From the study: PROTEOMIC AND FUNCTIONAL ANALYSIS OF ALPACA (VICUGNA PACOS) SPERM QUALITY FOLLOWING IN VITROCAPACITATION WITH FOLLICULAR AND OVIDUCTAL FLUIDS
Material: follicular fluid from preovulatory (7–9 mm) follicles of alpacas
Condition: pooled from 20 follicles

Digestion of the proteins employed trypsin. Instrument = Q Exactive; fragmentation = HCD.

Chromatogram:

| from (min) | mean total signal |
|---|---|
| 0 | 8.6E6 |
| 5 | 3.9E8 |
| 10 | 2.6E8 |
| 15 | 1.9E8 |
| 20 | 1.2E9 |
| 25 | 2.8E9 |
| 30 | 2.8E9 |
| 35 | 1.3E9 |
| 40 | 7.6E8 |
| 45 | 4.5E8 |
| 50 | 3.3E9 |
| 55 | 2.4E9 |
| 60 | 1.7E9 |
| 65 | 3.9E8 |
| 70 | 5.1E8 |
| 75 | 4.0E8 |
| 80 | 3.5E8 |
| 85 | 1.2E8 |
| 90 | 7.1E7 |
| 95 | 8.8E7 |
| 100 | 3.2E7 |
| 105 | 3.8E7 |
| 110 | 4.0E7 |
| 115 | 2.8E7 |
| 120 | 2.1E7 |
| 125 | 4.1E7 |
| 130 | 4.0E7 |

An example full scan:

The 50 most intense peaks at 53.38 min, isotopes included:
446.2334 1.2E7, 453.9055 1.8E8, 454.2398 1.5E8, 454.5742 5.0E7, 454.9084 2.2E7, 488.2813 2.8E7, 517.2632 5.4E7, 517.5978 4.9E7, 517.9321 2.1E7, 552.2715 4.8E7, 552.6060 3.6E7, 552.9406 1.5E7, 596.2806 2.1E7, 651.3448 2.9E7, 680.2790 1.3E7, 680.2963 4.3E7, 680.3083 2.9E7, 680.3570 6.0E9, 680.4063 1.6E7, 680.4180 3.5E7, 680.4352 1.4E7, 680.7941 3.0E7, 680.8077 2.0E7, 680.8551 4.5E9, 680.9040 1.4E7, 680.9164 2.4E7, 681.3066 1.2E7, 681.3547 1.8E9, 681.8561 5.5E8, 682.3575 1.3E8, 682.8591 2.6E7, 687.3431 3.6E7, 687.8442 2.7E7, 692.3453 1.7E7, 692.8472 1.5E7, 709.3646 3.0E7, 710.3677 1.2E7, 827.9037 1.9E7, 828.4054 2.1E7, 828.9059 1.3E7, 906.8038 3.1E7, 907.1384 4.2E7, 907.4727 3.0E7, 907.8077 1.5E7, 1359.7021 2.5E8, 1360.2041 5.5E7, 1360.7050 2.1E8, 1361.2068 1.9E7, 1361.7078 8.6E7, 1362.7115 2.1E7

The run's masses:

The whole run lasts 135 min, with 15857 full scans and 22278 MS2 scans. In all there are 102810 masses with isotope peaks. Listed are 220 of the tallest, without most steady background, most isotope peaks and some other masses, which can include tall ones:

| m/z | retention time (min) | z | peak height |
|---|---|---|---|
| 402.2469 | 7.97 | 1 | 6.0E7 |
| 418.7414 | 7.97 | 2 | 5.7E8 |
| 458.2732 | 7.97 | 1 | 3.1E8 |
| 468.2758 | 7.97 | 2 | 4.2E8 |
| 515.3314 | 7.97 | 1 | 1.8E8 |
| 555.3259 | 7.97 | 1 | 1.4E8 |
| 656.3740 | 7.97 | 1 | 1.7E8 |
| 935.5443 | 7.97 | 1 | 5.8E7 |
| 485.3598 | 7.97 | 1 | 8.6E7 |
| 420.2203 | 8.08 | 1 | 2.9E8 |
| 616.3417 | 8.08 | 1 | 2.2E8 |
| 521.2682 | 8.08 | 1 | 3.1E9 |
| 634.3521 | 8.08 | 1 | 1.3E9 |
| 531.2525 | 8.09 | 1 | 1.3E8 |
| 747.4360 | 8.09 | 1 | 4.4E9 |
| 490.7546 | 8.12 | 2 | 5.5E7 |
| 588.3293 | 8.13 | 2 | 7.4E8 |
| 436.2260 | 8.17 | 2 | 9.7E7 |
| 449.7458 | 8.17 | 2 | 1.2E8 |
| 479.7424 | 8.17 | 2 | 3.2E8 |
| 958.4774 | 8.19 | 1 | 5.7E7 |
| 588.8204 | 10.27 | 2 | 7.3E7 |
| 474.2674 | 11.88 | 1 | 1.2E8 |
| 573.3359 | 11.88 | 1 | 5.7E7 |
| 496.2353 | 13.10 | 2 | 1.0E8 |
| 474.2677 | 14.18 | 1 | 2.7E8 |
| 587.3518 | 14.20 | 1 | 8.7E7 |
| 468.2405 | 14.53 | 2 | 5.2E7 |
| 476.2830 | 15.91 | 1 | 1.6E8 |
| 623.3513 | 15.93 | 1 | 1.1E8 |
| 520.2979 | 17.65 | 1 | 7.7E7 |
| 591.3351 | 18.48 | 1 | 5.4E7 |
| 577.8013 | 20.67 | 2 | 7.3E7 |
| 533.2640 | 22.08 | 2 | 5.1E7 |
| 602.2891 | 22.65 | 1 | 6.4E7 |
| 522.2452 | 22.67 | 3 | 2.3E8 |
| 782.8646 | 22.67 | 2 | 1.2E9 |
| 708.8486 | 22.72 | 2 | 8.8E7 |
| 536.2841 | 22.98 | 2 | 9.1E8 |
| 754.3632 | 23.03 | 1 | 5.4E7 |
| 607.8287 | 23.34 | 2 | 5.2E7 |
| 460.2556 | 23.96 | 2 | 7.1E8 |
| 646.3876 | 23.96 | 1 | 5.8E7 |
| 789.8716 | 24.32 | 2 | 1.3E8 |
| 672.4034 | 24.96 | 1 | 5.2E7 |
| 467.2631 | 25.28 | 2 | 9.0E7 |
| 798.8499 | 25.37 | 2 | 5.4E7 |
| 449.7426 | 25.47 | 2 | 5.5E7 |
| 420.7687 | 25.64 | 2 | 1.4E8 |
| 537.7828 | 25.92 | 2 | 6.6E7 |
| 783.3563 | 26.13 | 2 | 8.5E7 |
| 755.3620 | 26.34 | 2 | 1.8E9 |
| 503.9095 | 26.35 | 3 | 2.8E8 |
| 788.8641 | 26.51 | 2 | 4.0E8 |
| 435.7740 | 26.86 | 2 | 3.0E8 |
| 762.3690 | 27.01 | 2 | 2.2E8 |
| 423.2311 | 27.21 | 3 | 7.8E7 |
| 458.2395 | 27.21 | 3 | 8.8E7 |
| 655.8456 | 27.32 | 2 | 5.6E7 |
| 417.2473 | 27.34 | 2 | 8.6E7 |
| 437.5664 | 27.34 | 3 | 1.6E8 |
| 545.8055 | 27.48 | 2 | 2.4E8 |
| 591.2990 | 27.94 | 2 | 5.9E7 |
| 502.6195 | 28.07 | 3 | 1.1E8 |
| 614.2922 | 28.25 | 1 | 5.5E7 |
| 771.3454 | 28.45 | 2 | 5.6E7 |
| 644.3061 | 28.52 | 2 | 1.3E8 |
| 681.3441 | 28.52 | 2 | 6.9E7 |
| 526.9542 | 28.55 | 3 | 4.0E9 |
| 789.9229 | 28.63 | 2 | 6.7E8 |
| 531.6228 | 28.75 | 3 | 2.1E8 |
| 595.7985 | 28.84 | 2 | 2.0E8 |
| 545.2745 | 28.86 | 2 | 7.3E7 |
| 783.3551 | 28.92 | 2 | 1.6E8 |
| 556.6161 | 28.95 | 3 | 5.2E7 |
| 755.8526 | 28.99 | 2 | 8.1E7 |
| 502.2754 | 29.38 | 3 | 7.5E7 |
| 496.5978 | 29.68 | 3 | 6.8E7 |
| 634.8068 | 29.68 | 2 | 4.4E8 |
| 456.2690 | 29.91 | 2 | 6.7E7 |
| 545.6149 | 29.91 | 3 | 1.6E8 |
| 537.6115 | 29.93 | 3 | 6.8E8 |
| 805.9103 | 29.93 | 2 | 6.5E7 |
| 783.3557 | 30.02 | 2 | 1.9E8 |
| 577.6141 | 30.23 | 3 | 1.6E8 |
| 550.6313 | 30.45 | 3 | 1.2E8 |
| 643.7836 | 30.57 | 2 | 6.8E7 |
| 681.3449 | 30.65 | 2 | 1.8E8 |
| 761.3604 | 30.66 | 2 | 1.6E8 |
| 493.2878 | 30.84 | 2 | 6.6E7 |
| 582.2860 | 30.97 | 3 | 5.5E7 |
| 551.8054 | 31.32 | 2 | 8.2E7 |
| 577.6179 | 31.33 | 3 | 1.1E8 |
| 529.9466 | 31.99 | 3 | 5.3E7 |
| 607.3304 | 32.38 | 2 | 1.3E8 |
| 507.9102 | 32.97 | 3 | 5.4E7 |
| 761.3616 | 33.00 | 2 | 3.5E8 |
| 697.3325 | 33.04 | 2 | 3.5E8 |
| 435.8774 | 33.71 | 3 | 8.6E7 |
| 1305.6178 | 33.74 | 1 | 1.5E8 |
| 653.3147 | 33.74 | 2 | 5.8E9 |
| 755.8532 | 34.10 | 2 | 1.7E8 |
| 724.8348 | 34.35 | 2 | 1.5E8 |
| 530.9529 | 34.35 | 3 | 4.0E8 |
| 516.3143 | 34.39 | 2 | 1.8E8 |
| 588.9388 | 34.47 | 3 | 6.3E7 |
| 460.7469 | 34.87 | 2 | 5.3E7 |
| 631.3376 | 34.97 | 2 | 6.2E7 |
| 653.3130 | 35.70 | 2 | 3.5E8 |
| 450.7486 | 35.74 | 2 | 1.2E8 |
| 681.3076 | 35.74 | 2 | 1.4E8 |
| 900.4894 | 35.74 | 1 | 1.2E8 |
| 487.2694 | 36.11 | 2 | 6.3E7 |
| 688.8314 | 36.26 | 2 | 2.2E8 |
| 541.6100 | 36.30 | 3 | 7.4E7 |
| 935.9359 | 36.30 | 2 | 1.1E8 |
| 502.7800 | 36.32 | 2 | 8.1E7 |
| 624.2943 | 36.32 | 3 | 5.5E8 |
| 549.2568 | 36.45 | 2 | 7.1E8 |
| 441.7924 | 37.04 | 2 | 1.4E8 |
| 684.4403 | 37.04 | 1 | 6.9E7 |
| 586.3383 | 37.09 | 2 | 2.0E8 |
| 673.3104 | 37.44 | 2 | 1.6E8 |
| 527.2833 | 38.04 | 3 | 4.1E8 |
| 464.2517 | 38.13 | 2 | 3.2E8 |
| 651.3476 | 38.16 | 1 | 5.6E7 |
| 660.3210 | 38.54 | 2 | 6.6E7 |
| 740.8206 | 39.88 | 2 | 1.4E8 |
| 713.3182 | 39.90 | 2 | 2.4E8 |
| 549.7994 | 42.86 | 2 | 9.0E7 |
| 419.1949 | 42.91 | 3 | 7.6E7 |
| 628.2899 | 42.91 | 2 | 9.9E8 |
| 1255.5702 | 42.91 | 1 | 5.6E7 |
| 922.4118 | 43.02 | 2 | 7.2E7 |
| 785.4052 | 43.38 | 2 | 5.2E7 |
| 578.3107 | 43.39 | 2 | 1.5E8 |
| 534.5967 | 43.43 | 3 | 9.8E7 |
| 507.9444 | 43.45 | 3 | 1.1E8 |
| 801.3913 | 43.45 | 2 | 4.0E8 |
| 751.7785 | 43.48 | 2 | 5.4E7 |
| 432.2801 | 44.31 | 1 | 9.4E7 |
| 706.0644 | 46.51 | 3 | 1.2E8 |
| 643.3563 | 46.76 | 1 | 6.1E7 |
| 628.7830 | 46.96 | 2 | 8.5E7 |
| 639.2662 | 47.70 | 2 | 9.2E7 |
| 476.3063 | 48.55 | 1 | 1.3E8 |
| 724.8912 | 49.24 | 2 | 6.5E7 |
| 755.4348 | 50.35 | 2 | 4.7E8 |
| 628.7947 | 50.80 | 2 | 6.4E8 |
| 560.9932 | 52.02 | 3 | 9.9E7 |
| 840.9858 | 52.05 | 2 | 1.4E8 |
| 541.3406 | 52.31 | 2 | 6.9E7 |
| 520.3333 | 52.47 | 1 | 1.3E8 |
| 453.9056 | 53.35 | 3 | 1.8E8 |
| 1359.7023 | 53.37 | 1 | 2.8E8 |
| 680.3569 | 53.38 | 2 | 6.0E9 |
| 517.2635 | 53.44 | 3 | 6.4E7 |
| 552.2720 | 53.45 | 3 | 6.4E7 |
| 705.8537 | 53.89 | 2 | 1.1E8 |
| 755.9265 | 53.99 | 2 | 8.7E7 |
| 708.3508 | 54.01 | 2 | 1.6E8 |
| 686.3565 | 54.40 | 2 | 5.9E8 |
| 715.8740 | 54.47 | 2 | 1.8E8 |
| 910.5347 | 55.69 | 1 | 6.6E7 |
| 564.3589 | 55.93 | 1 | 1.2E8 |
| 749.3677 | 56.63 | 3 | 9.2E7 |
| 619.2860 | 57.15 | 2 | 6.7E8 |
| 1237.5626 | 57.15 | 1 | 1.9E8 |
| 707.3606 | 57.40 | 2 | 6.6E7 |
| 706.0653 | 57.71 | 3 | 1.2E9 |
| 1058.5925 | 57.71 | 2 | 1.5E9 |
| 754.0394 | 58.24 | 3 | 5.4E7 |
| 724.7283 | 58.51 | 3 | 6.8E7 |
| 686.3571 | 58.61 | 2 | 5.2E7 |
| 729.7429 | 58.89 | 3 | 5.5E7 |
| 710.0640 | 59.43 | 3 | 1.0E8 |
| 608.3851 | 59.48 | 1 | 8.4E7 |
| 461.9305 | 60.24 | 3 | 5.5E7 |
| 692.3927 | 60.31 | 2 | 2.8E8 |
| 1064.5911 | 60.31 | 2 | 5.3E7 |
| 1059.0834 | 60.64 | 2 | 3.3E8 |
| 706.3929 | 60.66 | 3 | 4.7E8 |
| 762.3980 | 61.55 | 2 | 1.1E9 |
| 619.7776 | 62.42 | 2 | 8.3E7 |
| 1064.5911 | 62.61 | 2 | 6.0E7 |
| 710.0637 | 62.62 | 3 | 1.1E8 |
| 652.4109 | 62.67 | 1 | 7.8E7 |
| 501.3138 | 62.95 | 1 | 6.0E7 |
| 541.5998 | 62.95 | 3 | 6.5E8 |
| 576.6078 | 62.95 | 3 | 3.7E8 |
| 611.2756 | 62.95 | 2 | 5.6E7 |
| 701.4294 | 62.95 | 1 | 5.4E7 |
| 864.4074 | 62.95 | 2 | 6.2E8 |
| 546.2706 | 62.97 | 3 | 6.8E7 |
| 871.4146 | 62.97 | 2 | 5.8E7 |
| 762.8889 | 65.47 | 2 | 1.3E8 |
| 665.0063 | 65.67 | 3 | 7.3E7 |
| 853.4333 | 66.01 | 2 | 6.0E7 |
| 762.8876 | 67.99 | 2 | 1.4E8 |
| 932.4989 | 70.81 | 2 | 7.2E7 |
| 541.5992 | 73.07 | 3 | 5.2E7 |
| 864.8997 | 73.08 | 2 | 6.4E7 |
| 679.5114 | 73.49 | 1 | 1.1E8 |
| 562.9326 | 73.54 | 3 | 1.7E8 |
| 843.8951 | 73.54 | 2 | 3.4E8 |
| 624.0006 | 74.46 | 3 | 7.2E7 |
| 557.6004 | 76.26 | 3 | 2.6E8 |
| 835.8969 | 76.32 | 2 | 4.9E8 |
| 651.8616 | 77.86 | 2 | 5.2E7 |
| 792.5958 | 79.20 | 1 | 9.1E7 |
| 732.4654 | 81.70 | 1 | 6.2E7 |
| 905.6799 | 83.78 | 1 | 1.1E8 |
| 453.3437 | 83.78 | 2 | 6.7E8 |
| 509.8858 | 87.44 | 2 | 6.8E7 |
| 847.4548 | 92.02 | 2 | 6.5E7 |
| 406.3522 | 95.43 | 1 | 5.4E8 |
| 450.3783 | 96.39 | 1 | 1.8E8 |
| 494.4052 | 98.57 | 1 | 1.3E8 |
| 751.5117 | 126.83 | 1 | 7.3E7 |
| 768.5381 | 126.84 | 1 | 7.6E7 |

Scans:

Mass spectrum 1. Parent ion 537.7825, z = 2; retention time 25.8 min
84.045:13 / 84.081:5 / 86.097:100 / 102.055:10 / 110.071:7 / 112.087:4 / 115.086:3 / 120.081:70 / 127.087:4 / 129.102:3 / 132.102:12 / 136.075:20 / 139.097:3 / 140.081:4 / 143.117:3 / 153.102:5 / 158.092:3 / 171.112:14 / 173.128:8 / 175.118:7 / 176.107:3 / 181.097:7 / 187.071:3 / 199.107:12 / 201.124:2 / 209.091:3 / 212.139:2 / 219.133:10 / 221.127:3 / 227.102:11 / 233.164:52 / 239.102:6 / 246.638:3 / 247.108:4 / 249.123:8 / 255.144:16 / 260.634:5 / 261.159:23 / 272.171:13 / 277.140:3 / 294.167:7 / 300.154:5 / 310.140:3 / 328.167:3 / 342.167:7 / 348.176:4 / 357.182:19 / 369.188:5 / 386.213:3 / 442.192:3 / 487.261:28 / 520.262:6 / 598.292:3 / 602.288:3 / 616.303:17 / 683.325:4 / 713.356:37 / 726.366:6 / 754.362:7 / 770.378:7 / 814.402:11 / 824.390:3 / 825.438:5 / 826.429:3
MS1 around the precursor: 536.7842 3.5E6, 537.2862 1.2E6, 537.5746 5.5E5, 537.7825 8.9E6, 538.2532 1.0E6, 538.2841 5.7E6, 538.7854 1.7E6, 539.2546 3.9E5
Interpretation: IFTPETNPR
Reliability: 99%
Not ruled out: none close
Source protein: Plasminogen (PLG, A0ABM5DNG9)
Peak annotations: 84.05 (immonium E-H2O), 86.10 (immonium L/I), 102.06 (immonium E), 112.09 (immonium R-NH3), 120.08 (immonium F), 158.09 (y1-NH3), 171.11 (int TP-CO), 175.12 (y1), 181.10 (int TP-H2O), 199.11 (int TP), 209.09 (int PE-H2O), 221.13 (int FT-CO), 227.10 (int PE), 233.16 (a2), 249.12 (int FT), 255.14 (y2-NH3), 261.16 (b2), 272.17 (y2), 348.18 (y6-H2O^2), 357.18 (y6^2), 369.19 (y3-NH3), 386.21 (y3), 442.19 (int PETN), 487.26 (y4), 598.29 (y5-H2O), 616.30 (y5), 713.36 (y6), 814.40 (y7)

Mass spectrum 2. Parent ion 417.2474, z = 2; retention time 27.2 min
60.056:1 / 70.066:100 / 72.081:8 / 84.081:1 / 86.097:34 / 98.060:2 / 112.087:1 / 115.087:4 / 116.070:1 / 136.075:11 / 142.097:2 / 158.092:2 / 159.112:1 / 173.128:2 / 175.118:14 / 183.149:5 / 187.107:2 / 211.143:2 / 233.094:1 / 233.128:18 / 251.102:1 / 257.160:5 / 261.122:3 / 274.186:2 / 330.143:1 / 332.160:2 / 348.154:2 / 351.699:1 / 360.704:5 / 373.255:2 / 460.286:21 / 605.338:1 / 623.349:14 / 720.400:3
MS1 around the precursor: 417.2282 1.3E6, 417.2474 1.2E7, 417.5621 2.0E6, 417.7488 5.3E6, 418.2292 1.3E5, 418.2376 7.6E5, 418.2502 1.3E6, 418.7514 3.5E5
Interpretation: LPYSVVR
Reliability: 80%
Not ruled out: IPYSVVR, probability 20%
Source protein: Complement C3 (C3, A0A6I9IV73)
Peak annotations for the first candidate: 70.07 (immonium P), 72.08 (immonium V), 86.10 (immonium L/I), 112.09 (immonium R-NH3), 136.08 (immonium Y), 158.09 (y1-NH3), 159.11 (int SV-CO), 175.12 (y1), 183.15 (a2), 187.11 (int SV), 211.14 (b2), 233.13 (int PY-CO), 251.10 (int YS), 257.16 (y2-NH3), 261.12 (int PY), 274.19 (y2), 330.14 (int PYS-H2O), 348.15 (int PYS), 351.70 (y6-H2O^2), 360.70 (y6^2), 373.26 (y3), 460.29 (y4), 605.34 (y5-H2O), 623.35 (y5), 720.40 (y6)

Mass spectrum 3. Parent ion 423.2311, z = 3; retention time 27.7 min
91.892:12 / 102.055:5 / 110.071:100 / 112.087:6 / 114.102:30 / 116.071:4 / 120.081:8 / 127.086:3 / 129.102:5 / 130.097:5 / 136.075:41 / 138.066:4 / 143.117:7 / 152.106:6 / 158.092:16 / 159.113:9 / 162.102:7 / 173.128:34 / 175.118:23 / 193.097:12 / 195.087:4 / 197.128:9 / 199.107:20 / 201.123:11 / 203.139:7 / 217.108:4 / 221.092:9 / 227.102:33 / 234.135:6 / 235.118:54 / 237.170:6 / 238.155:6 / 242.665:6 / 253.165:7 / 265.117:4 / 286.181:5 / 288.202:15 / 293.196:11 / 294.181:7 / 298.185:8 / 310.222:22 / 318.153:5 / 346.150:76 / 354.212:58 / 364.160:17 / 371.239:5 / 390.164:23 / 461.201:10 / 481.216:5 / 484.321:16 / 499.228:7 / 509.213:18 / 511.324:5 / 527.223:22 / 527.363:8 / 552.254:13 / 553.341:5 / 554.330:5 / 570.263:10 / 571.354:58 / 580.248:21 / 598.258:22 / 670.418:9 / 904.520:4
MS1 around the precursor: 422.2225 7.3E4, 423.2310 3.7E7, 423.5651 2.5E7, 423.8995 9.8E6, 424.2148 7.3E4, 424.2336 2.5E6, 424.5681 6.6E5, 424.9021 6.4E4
Interpretation: NREEAPSLRPV
Reliability: 45%
Not ruled out: none close
Source protein: Fibrinogen beta chain (FGB, A0A6I9IIK3), if the peptide is right
Peak annotations: 102.06 (immonium E), 112.09 (immonium R-NH3), 197.13 (y2-H2O), 242.67 (y4^2), 265.12 (b4^2), 286.18 (y5^2), 354.21 (y3-NH3), 371.24 (y3), 484.32 (y4), 553.34 (y5-H2O), 554.33 (y5-NH3), 571.35 (y5)

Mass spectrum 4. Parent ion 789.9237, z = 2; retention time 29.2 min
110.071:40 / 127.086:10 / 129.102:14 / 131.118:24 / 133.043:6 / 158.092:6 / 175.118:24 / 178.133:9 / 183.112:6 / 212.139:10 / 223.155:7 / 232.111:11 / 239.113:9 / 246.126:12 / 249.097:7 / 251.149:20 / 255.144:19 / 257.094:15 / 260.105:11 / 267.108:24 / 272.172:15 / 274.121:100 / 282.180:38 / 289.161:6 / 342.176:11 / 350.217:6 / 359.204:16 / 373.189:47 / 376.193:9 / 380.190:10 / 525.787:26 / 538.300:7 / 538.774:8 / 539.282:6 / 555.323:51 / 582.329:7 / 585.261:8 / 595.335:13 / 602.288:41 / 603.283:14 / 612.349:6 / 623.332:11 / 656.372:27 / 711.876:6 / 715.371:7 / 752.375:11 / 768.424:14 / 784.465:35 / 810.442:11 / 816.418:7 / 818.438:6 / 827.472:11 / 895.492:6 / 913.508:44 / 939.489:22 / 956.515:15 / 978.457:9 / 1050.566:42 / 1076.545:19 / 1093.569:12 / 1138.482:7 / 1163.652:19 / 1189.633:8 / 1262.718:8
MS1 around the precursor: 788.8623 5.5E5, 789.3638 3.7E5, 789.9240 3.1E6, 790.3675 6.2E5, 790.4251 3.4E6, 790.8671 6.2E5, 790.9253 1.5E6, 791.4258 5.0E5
Interpretation: LC[Carbamidomethyl]VLHEK[Carbamyl]TPVSPR
Reliability: 60%
Not ruled out: [Carbamyl]-LC[Carbamidomethyl]VLHEKTPVSPR, probability 20%
Source protein: Albumin (ALB, A0A6I9IHM8)
Peak annotations for the first candidate: 110.07 (immonium H), 133.04 (immonium C(cam)), 158.09 (y1-NH3), 175.12 (y1), 223.16 (int LH-CO), 232.11 (int C[Carbamidomethyl]V-CO), 239.11 (int HE-CO), 246.13 (a2), 249.10 (int HE-H2O), 251.15 (int LH), 255.14 (y2-NH3), 260.11 (int C[Carbamidomethyl]V), 267.11 (int HE), 272.17 (y2), 274.12 (b2), 342.18 (y3-NH3), 350.22 (int VLH), 359.20 (y3), 373.19 (b3), 380.19 (int LHE), 538.30 (y5-NH3), 538.77 (y9-NH3^2), 555.32 (y5), 595.34 (a5), 623.33 (b5), 656.37 (y6), 752.38 (b6), 810.44 (y7-NH3), 827.47 (y7), 939.49 (y8-NH3), 956.52 (y8), 1076.55 (y9-NH3), 1093.57 (y9), 1189.63 (y10-NH3)

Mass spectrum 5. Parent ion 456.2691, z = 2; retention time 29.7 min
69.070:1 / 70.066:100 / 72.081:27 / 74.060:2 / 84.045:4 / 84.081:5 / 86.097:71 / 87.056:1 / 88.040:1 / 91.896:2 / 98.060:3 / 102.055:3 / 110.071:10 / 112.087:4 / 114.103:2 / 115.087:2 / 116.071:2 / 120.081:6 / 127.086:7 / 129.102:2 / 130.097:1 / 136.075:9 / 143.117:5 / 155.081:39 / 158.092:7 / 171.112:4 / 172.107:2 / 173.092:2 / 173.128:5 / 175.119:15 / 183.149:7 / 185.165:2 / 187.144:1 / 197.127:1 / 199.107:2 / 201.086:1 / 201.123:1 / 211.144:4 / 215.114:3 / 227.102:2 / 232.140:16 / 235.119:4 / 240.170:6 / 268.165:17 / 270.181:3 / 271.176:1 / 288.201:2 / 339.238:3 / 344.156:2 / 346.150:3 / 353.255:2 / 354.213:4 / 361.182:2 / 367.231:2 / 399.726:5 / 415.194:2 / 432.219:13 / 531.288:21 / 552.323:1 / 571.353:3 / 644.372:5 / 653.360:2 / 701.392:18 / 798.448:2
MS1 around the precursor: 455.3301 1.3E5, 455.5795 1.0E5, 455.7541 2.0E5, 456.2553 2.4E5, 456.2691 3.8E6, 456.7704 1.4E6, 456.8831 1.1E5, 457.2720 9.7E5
Interpretation: LPGIVAEGR
Reliability: 99%
Not ruled out: none close
Source protein: Antithrombin-III (SERPINC1, P41361, Bos taurus), a common contaminant
Peak annotations: 70.07 (immonium P), 72.08 (immonium V), 84.05 (immonium E-H2O), 86.10 (immonium L/I), 102.06 (immonium E), 112.09 (immonium R-NH3), 127.09 (int PG-CO), 143.12 (int GI-CO), 155.08 (int PG), 158.09 (y1-NH3), 171.11 (int GI), 173.09 (int AE-CO), 175.12 (y1), 183.15 (a2), 201.09 (int AE), 211.14 (b2), 215.11 (y2-NH3), 232.14 (y2), 240.17 (a3), 268.17 (b3), 270.18 (int GIV), 344.16 (y3-NH3), 361.18 (y3), 367.23 (int PGIV), 399.73 (y8^2), 415.19 (y4-NH3), 432.22 (y4), 531.29 (y5), 644.37 (y6), 701.39 (y7), 798.45 (y8)

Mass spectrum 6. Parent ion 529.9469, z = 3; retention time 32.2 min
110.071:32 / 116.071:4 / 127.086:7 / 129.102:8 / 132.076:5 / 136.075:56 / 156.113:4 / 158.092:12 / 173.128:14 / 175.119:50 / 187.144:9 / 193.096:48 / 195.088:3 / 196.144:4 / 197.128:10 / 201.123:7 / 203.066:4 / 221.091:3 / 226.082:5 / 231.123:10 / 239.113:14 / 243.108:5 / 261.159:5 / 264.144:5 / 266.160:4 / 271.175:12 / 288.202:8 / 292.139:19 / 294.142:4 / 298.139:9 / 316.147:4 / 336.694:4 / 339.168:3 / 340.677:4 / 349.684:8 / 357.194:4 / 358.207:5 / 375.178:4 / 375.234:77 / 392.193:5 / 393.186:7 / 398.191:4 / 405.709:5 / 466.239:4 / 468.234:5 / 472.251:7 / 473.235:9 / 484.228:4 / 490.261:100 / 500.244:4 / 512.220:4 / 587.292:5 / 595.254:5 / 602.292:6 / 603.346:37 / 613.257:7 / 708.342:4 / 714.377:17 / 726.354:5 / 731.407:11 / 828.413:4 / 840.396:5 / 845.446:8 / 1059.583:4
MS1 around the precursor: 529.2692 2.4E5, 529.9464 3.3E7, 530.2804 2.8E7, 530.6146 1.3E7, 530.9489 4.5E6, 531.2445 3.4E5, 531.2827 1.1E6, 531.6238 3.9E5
Interpretation: GYK[Carbamyl]HTLNQIDSIR
Reliability: 85%
Not ruled out: none close
Source protein: Alpha-2-HS-glycoprotein (AHSG, A0A6I9I3Q7)
Peak annotations: 110.07 (immonium H), 136.08 (immonium Y), 158.09 (y1-NH3), 173.13 (int SI-CO), 175.12 (y1), 193.10 (a2), 201.12 (int SI), 203.07 (int DS), 221.09 (b2), 239.11 (int HT), 243.11 (int NQ), 271.18 (y2-NH3), 288.20 (y2), 298.14 (int IDS-H2O), 316.15 (int IDS), 358.21 (y3-NH3), 375.23 (y3), 392.19 (b3), 466.24 (int HTLN), 472.25 (y4-H2O), 473.24 (y4-NH3), 490.26 (y4), 512.22 (b4-NH3), 603.35 (y5), 714.38 (y6-NH3), 726.35 (b6-NH3), 731.41 (y6), 828.41 (y7-NH3), 840.40 (b7-NH3), 845.45 (y7), 1059.58 (y9)

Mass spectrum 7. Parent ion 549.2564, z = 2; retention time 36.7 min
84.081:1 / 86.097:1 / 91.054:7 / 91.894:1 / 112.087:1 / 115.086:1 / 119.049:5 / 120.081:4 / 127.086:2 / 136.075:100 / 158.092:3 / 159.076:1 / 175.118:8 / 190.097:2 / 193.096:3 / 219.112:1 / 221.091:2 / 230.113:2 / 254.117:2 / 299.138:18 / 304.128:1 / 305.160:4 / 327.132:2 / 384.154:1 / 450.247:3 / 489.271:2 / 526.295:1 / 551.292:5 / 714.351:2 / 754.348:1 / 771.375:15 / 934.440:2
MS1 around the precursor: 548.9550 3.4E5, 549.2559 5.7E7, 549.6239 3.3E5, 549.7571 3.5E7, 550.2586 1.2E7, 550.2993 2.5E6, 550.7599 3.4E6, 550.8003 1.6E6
Interpretation: YYGYTGAFR
Reliability: 99%
Not ruled out: none close
Source protein: Serotransferrin (LOC102544452, A0ABM5CQ71)
Peak annotations: 112.09 (immonium R-NH3), 120.08 (immonium F), 136.08 (immonium Y), 158.09 (y1-NH3), 159.08 (int TG), 175.12 (y1), 193.10 (int YG-CO), 219.11 (int AF), 221.09 (int YG), 230.11 (int TGA), 299.14 (a2), 305.16 (y2-NH3), 327.13 (b2), 384.15 (b3), 450.25 (y4), 551.29 (y5), 714.35 (y6), 754.35 (y7-NH3), 771.38 (y7), 934.44 (y8)

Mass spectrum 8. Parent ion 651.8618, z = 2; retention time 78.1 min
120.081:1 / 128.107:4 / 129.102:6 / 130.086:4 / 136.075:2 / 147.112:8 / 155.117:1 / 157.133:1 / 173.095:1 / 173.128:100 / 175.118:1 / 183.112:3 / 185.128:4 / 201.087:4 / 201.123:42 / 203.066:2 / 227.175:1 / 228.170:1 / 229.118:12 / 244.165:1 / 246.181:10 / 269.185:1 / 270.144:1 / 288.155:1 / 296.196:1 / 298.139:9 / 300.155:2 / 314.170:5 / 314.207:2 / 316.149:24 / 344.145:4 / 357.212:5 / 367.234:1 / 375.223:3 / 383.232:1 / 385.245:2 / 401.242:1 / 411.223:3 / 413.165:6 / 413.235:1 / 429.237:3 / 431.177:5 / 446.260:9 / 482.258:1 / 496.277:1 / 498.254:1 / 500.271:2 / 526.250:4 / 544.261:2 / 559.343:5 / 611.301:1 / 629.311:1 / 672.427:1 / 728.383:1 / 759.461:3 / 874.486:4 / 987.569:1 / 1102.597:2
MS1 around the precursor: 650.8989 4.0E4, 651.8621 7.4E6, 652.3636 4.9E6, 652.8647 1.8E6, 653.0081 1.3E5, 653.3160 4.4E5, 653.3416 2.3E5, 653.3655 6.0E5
Interpretation: SLDLDSIIAEVK
Reliability: 99%
Not ruled out: none close
Source protein: Keratin, type II cytoskeletal 1 (KRT1, P04264, Homo sapiens) (or a close relative), a common contaminant
Peak annotations: 129.10 (y1-H2O), 130.09 (y1-NH3), 147.11 (y1), 157.13 (int IA-CO), 173.13 (a2), 183.11 (b2-H2O), 185.13 (int IA), 201.09 (int AE), 201.12 (b2), 203.07 (int DS), 227.18 (int II), 228.17 (y2-H2O), 229.12 (int LD), 246.18 (y2), 288.16 (a3), 296.20 (int SII-H2O), 298.14 (b3-H2O), 300.16 (int AEV), 314.17 (int IAE), 314.21 (int SII), 316.15 (b3), 344.15 (int DLD), 357.21 (y3-H2O), 375.22 (y3), 385.25 (int SIIA), 411.22 (b4-H2O), 413.24 (int IAEV), 429.24 (b4), 431.18 (int DLDS), 446.26 (y4), 526.25 (b5-H2O), 544.26 (b5), 559.34 (y5), 672.43 (y6), 759.46 (y7), 874.49 (y8), 987.57 (y9), 1102.60 (y10)

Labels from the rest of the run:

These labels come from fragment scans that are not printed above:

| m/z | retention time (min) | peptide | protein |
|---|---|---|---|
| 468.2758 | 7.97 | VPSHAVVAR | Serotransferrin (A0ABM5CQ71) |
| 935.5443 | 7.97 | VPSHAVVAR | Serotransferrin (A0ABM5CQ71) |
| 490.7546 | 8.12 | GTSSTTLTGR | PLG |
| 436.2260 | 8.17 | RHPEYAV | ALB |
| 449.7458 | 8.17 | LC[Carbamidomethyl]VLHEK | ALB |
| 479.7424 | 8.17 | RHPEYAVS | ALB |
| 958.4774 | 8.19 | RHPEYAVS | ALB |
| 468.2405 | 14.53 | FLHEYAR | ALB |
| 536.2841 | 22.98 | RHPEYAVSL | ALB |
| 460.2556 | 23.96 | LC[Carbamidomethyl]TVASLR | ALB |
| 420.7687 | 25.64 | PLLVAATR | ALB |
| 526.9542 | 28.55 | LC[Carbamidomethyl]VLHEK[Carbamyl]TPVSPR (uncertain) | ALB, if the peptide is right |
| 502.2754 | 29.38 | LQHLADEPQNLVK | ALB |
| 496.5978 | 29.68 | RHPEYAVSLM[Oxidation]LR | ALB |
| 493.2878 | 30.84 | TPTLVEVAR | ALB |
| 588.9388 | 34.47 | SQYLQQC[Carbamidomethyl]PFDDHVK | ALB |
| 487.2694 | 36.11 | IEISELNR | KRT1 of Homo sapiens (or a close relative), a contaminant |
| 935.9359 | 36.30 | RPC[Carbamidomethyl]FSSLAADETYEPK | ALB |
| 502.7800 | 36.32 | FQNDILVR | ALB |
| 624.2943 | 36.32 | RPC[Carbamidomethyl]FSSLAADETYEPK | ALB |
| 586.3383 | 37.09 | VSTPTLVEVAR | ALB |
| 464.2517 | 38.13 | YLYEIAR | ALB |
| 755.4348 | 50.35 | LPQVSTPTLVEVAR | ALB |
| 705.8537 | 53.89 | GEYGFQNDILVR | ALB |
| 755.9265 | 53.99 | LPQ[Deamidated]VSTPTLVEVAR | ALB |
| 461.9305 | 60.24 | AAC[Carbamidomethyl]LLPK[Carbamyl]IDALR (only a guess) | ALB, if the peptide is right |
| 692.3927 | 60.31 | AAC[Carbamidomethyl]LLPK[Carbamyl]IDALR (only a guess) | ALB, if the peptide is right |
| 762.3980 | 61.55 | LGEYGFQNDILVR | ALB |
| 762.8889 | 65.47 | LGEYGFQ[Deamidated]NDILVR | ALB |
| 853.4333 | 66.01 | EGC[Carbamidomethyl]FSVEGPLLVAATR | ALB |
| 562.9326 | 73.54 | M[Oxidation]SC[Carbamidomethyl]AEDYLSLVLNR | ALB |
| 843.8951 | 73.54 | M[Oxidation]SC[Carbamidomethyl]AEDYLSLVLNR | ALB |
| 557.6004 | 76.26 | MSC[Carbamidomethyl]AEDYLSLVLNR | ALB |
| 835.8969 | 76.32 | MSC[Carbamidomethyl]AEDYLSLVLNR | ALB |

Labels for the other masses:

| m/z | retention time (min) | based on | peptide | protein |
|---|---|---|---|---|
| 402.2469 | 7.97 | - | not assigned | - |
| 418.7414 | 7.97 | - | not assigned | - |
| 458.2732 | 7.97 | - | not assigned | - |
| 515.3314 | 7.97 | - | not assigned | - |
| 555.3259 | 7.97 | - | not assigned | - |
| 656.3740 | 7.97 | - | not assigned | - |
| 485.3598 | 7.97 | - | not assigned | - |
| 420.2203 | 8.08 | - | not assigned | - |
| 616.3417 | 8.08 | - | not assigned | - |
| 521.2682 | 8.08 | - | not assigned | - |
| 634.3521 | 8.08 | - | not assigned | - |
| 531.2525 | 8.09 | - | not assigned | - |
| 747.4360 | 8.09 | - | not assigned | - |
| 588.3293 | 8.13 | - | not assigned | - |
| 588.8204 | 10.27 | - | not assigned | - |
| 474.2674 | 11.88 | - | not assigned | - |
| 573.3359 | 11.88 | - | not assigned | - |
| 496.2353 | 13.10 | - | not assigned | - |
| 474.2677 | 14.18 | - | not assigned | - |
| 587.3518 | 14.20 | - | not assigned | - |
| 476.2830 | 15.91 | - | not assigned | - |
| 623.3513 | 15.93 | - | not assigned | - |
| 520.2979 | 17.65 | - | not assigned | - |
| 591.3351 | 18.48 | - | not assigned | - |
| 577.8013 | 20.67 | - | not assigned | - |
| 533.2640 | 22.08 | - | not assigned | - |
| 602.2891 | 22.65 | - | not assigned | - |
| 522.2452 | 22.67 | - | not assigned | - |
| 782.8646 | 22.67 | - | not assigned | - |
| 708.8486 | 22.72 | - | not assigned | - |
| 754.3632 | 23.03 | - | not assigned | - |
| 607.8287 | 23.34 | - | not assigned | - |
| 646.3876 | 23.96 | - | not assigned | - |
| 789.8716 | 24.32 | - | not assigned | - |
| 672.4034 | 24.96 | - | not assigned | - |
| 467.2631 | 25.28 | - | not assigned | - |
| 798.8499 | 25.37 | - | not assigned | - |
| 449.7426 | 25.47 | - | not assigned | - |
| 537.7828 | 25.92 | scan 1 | IFTPETNPR | PLG |
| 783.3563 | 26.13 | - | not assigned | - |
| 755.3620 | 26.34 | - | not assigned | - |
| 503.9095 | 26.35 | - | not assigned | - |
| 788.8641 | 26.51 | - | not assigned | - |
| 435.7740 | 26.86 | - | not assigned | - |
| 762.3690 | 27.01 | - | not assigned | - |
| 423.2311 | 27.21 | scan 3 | NREEAPSLRPV (only a guess) | FGB, if the peptide is right |
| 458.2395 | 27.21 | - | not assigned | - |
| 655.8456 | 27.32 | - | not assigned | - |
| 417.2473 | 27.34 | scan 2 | LPYSVVR (I or L uncertain) | Complement C3 (A0A6I9IV73) |
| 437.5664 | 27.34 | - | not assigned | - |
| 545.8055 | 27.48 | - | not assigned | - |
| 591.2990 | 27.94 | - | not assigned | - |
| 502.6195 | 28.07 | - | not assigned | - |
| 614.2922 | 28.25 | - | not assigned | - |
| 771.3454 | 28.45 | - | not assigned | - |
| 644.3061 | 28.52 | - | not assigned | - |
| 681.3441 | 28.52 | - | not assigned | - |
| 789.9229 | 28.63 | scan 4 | LC[Carbamidomethyl]VLHEK[Carbamyl]TPVSPR (site uncertain) | ALB |
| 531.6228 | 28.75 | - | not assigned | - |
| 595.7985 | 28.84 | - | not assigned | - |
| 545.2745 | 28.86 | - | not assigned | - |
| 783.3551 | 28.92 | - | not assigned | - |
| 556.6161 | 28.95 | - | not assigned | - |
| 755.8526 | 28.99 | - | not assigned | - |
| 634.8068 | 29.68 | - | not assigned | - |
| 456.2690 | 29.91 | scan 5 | LPGIVAEGR | SERPINC1 of Bos taurus, a contaminant |
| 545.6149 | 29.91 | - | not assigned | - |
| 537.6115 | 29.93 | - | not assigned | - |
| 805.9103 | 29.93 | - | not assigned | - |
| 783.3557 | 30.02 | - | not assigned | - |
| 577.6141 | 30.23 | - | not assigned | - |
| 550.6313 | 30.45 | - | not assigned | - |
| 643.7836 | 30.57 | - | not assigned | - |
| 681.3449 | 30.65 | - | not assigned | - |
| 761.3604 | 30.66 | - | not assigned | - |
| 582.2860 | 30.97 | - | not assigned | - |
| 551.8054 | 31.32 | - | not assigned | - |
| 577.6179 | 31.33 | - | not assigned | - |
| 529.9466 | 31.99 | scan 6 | GYK[Carbamyl]HTLNQIDSIR | AHSG |
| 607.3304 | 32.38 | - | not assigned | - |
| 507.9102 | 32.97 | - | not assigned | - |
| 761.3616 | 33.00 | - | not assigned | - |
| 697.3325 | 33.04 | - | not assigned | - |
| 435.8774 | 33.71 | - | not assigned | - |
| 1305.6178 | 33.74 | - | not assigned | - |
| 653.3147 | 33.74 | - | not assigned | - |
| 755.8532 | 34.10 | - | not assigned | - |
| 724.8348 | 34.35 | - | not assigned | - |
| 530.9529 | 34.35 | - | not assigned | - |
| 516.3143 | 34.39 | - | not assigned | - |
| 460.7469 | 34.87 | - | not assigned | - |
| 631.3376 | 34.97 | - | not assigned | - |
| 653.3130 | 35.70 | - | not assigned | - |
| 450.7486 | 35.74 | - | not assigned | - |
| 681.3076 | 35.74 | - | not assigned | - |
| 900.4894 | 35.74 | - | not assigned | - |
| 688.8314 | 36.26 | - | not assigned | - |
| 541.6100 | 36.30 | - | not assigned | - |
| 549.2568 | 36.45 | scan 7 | YYGYTGAFR | Serotransferrin (A0ABM5CQ71) |
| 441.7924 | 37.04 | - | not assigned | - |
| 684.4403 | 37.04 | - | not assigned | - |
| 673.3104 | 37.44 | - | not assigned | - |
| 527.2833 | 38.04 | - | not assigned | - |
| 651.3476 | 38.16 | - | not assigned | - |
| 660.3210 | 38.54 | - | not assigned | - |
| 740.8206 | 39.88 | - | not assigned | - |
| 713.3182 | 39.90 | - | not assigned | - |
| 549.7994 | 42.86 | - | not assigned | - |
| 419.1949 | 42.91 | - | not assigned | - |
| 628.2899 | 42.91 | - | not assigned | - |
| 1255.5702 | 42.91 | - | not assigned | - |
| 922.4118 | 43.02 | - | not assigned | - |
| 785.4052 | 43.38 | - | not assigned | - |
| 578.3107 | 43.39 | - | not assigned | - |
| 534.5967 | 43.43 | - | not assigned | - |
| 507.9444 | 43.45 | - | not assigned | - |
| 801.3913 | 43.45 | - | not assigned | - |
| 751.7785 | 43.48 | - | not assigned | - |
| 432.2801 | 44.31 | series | probably a PEG-type polymer or detergent, one of a series 44.026 Da apart in neutral mass | - |
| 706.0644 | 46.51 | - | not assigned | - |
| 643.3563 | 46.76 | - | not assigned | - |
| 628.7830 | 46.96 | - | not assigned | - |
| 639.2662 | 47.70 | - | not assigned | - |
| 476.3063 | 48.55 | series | probably a PEG-type polymer or detergent, one of a series 44.026 Da apart in neutral mass | - |
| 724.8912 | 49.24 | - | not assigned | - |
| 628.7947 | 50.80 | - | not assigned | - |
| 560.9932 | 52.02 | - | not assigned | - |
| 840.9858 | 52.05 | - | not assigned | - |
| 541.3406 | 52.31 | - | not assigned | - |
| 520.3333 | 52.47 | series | probably a PEG-type polymer or detergent, one of a series 44.026 Da apart in neutral mass | - |
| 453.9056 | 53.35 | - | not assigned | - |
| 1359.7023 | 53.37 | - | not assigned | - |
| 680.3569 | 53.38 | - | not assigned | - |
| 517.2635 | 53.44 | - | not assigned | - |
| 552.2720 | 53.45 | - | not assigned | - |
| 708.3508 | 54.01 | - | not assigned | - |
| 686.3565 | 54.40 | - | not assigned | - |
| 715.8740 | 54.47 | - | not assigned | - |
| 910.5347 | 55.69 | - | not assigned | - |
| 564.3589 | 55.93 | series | probably a PEG-type polymer or detergent, one of a series 44.026 Da apart in neutral mass | - |
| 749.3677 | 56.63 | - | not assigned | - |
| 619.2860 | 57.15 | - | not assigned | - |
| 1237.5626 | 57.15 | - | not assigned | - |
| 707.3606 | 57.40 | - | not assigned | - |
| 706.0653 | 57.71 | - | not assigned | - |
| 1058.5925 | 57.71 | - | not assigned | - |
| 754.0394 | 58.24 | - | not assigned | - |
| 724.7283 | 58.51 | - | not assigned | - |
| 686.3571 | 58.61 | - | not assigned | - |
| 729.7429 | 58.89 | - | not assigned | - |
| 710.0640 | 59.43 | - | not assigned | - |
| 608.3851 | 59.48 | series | probably a PEG-type polymer or detergent, one of a series 44.026 Da apart in neutral mass | - |
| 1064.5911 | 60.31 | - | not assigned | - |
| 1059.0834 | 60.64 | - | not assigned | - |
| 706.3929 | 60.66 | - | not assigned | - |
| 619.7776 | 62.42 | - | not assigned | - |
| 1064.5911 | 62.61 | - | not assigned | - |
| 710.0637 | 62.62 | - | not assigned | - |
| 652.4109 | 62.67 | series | probably a PEG-type polymer or detergent, one of a series 44.026 Da apart in neutral mass | - |
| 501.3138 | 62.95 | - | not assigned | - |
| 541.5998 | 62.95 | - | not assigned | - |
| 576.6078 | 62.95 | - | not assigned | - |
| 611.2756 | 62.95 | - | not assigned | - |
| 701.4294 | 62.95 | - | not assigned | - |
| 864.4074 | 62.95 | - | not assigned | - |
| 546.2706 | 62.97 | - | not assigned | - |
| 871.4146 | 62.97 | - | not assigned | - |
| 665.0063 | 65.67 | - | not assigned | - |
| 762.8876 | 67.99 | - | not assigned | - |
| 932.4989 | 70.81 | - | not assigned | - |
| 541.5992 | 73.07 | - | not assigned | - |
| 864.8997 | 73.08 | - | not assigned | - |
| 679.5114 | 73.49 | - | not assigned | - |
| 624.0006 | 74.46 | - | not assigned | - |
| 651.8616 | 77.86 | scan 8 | SLDLDSIIAEVK | KRT1 of Homo sapiens (or a close relative), a contaminant |
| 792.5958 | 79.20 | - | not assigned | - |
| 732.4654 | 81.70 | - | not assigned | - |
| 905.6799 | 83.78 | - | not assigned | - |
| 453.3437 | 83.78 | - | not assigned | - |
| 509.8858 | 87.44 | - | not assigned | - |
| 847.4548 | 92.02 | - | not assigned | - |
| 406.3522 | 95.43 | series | probably a PEG-type polymer or detergent, one of a series 44.026 Da apart in neutral mass | - |
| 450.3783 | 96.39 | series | probably a PEG-type polymer or detergent, one of a series 44.026 Da apart in neutral mass | - |
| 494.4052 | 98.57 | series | probably a PEG-type polymer or detergent, one of a series 44.026 Da apart in neutral mass | - |
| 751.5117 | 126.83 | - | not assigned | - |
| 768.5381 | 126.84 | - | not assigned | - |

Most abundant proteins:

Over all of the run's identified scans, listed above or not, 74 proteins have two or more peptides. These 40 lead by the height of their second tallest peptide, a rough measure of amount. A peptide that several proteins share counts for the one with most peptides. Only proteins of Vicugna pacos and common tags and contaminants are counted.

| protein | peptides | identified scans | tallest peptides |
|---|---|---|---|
| Albumin (ALB, A0A6I9IHM8) | 163 | 826 | 4.0E9 1.1E9 9.1E8 |
| Serotransferrin (LOC102544452, A0ABM5CQ71) | 33 | 55 | 7.1E8 4.2E8 4.2E7 |
| Trypsin (P00761, Sus scrofa), a common contaminant | 8 | 18 | 2.6E8 1.5E8 7.7E7 |
| Complement C3 (C3, A0A6I9IV73) | 60 | 91 | 1.8E8 8.6E7 2.9E7 |
| Keratin, type II cytoskeletal 1 (KRT1, P04264, Homo sapiens), a common contaminant | 44 | 109 | 8.1E7 7.2E7 6.3E7 |
| Keratin, type I cytoskeletal 9 (KRT9, P35527, Homo sapiens), a common contaminant | 26 | 36 | 7.4E7 5.6E7 4.4E7 |
| Plasminogen (PLG, A0ABM5DNG9) | 12 | 17 | 6.6E7 5.5E7 2.4E7 |
| Fibrinogen beta chain (FGB, A0A6I9IIK3) | 8 | 15 | 7.8E7 4.9E7 2.5E7 |
| Keratin, type I cytoskeletal 10 (KRT10, P13645, Homo sapiens), a common contaminant | 36 | 63 | 5.7E7 4.7E7 4.1E7 |
| Hemopexin (HPX, A0A6I9I7Y0) | 16 | 33 | 7.3E7 3.9E7 2.4E7 |
| Keratin, type II cytoskeletal 2 epidermal (KRT2, P35908, Homo sapiens), a common contaminant | 35 | 59 | 3.1E7 2.8E7 2.2E7 |
| Gelsolin (GSN, A0A6I9I8Z0) | 10 | 17 | 1.8E7 1.7E7 1.2E7 |
| Vitamin D-binding protein (GC, A0ABM5E801) | 7 | 11 | 1.9E7 1.7E7 1.3E7 |
| Vitronectin (VTN, A0A6J0AW18) | 7 | 9 | 3.6E7 1.7E7 2.6E6 |
| Complement C4-A (C4A, A0ABM5BYE7) | 20 | 37 | 1.8E7 1.6E7 1.2E7 |
| Inter-alpha-trypsin inhibitor heavy chain H4 (ITIH4, A0A6I9HV89) | 9 | 11 | 2.0E7 1.6E7 1.3E7 |
| Ig-like domain-containing protein (LOC116278390, A0ABM5DGI9) | 8 | 13 | 1.6E7 1.5E7 8.4E6 |
| Complement component C9 (C9, A0A6I9IAN7) | 5 | 11 | 1.6E7 1.5E7 7.8E6 |
| Amine oxidase (LOC140685357, A0A6J3B5F3) | 11 | 23 | 3.1E7 1.3E7 7.8E6 |
| Alpha-1B-glycoprotein isoform X1 (A1BG, A0A6J0B390) | 12 | 17 | 1.7E7 1.3E7 7.1E6 |
| Inter-alpha-trypsin inhibitor heavy chain H1 (ITIH1, A0A6I9HWR8) | 6 | 7 | 2.3E7 1.3E7 4.4E6 |
| Heparin cofactor 2 (SERPIND1, A0A6J0B1D2) | 8 | 13 | 2.6E7 1.2E7 4.9E6 |
| Alpha-2-antiplasmin isoform X1 (SERPINF2, A0A6J0AV35) | 5 | 8 | 2.2E7 1.2E7 7.7E6 |
| Serpin A3-8-like (LOC107033900, A0ABM5DGQ6) | 9 | 11 | 7.3E6 7.1E6 6.5E6 |
| Alpha-2-macroglobulin isoform X1 (A2M, A0ABM5CPB1) | 12 | 13 | 1.1E7 6.6E6 1.8E6 |
| Keratin, type II cytoskeletal 5 (KRT5, P13647, Homo sapiens), a common contaminant | 10 | 10 | 8.9E6 6.2E6 3.2E6 |
| Pregnancy zone protein-like (LOC102529833, A0A6J0B017) | 7 | 10 | 1.5E7 6.2E6 2.7E6 |
| Histidine-rich glycoprotein (HRG, A0ABM5DC65) | 5 | 9 | 2.8E7 6.1E6 2.7E6 |
| Basement membrane-specific heparan sulfate proteoglycan core protein isoform X1 (HSPG2, A0ABM5EDP3) | 19 | 27 | 6.5E6 5.8E6 5.5E6 |
| Inter-alpha-trypsin inhibitor heavy chain H2 (ITIH2, A0A6I9IIY0) | 5 | 7 | 1.8E7 5.7E6 2.4E6 |
| Complement C5 (C5, A0A6I9IAM9) | 4 | 6 | 9.7E6 5.2E6 2.6E6 |
| Alpha-2-HS-glycoprotein (AHSG, A0A6I9I3Q7) | 18 | 24 | 5.3E7 5.0E6 3.4E6 |
| Albumin (ALB, P02769, Bos taurus), a common contaminant | 8 | 9 | 9.2E6 5.0E6 3.3E6 |
| Fibronectin (FN1, A0A6I9IDC7) | 12 | 18 | 5.5E6 4.9E6 4.7E6 |
| Beta-2-glycoprotein 1 (APOH, A0ABM5BGL3) | 2 | 4 | 1.3E7 3.8E6 |
| Prothrombin (F2, A0A6I9IHW6) | 5 | 9 | 8.6E6 3.5E6 2.7E6 |
| Complement component C8 beta chain (C8B, A0A6I9HZT9) | 5 | 6 | 3.5E6 3.4E6 8.1E5 |
| Dermcidin (DCD, P81605, Homo sapiens), a common contaminant | 4 | 6 | 5.0E6 3.4E6 3.2E6 |
| Complement factor H isoform X1 (LOC102543113, A0ABM5C875) | 7 | 11 | 3.2E6 3.1E6 3.1E6 |
| Complement C2 (C2, A0A6I9IPG5) | 4 | 5 | 3.2E6 3.1E6 2.3E6 |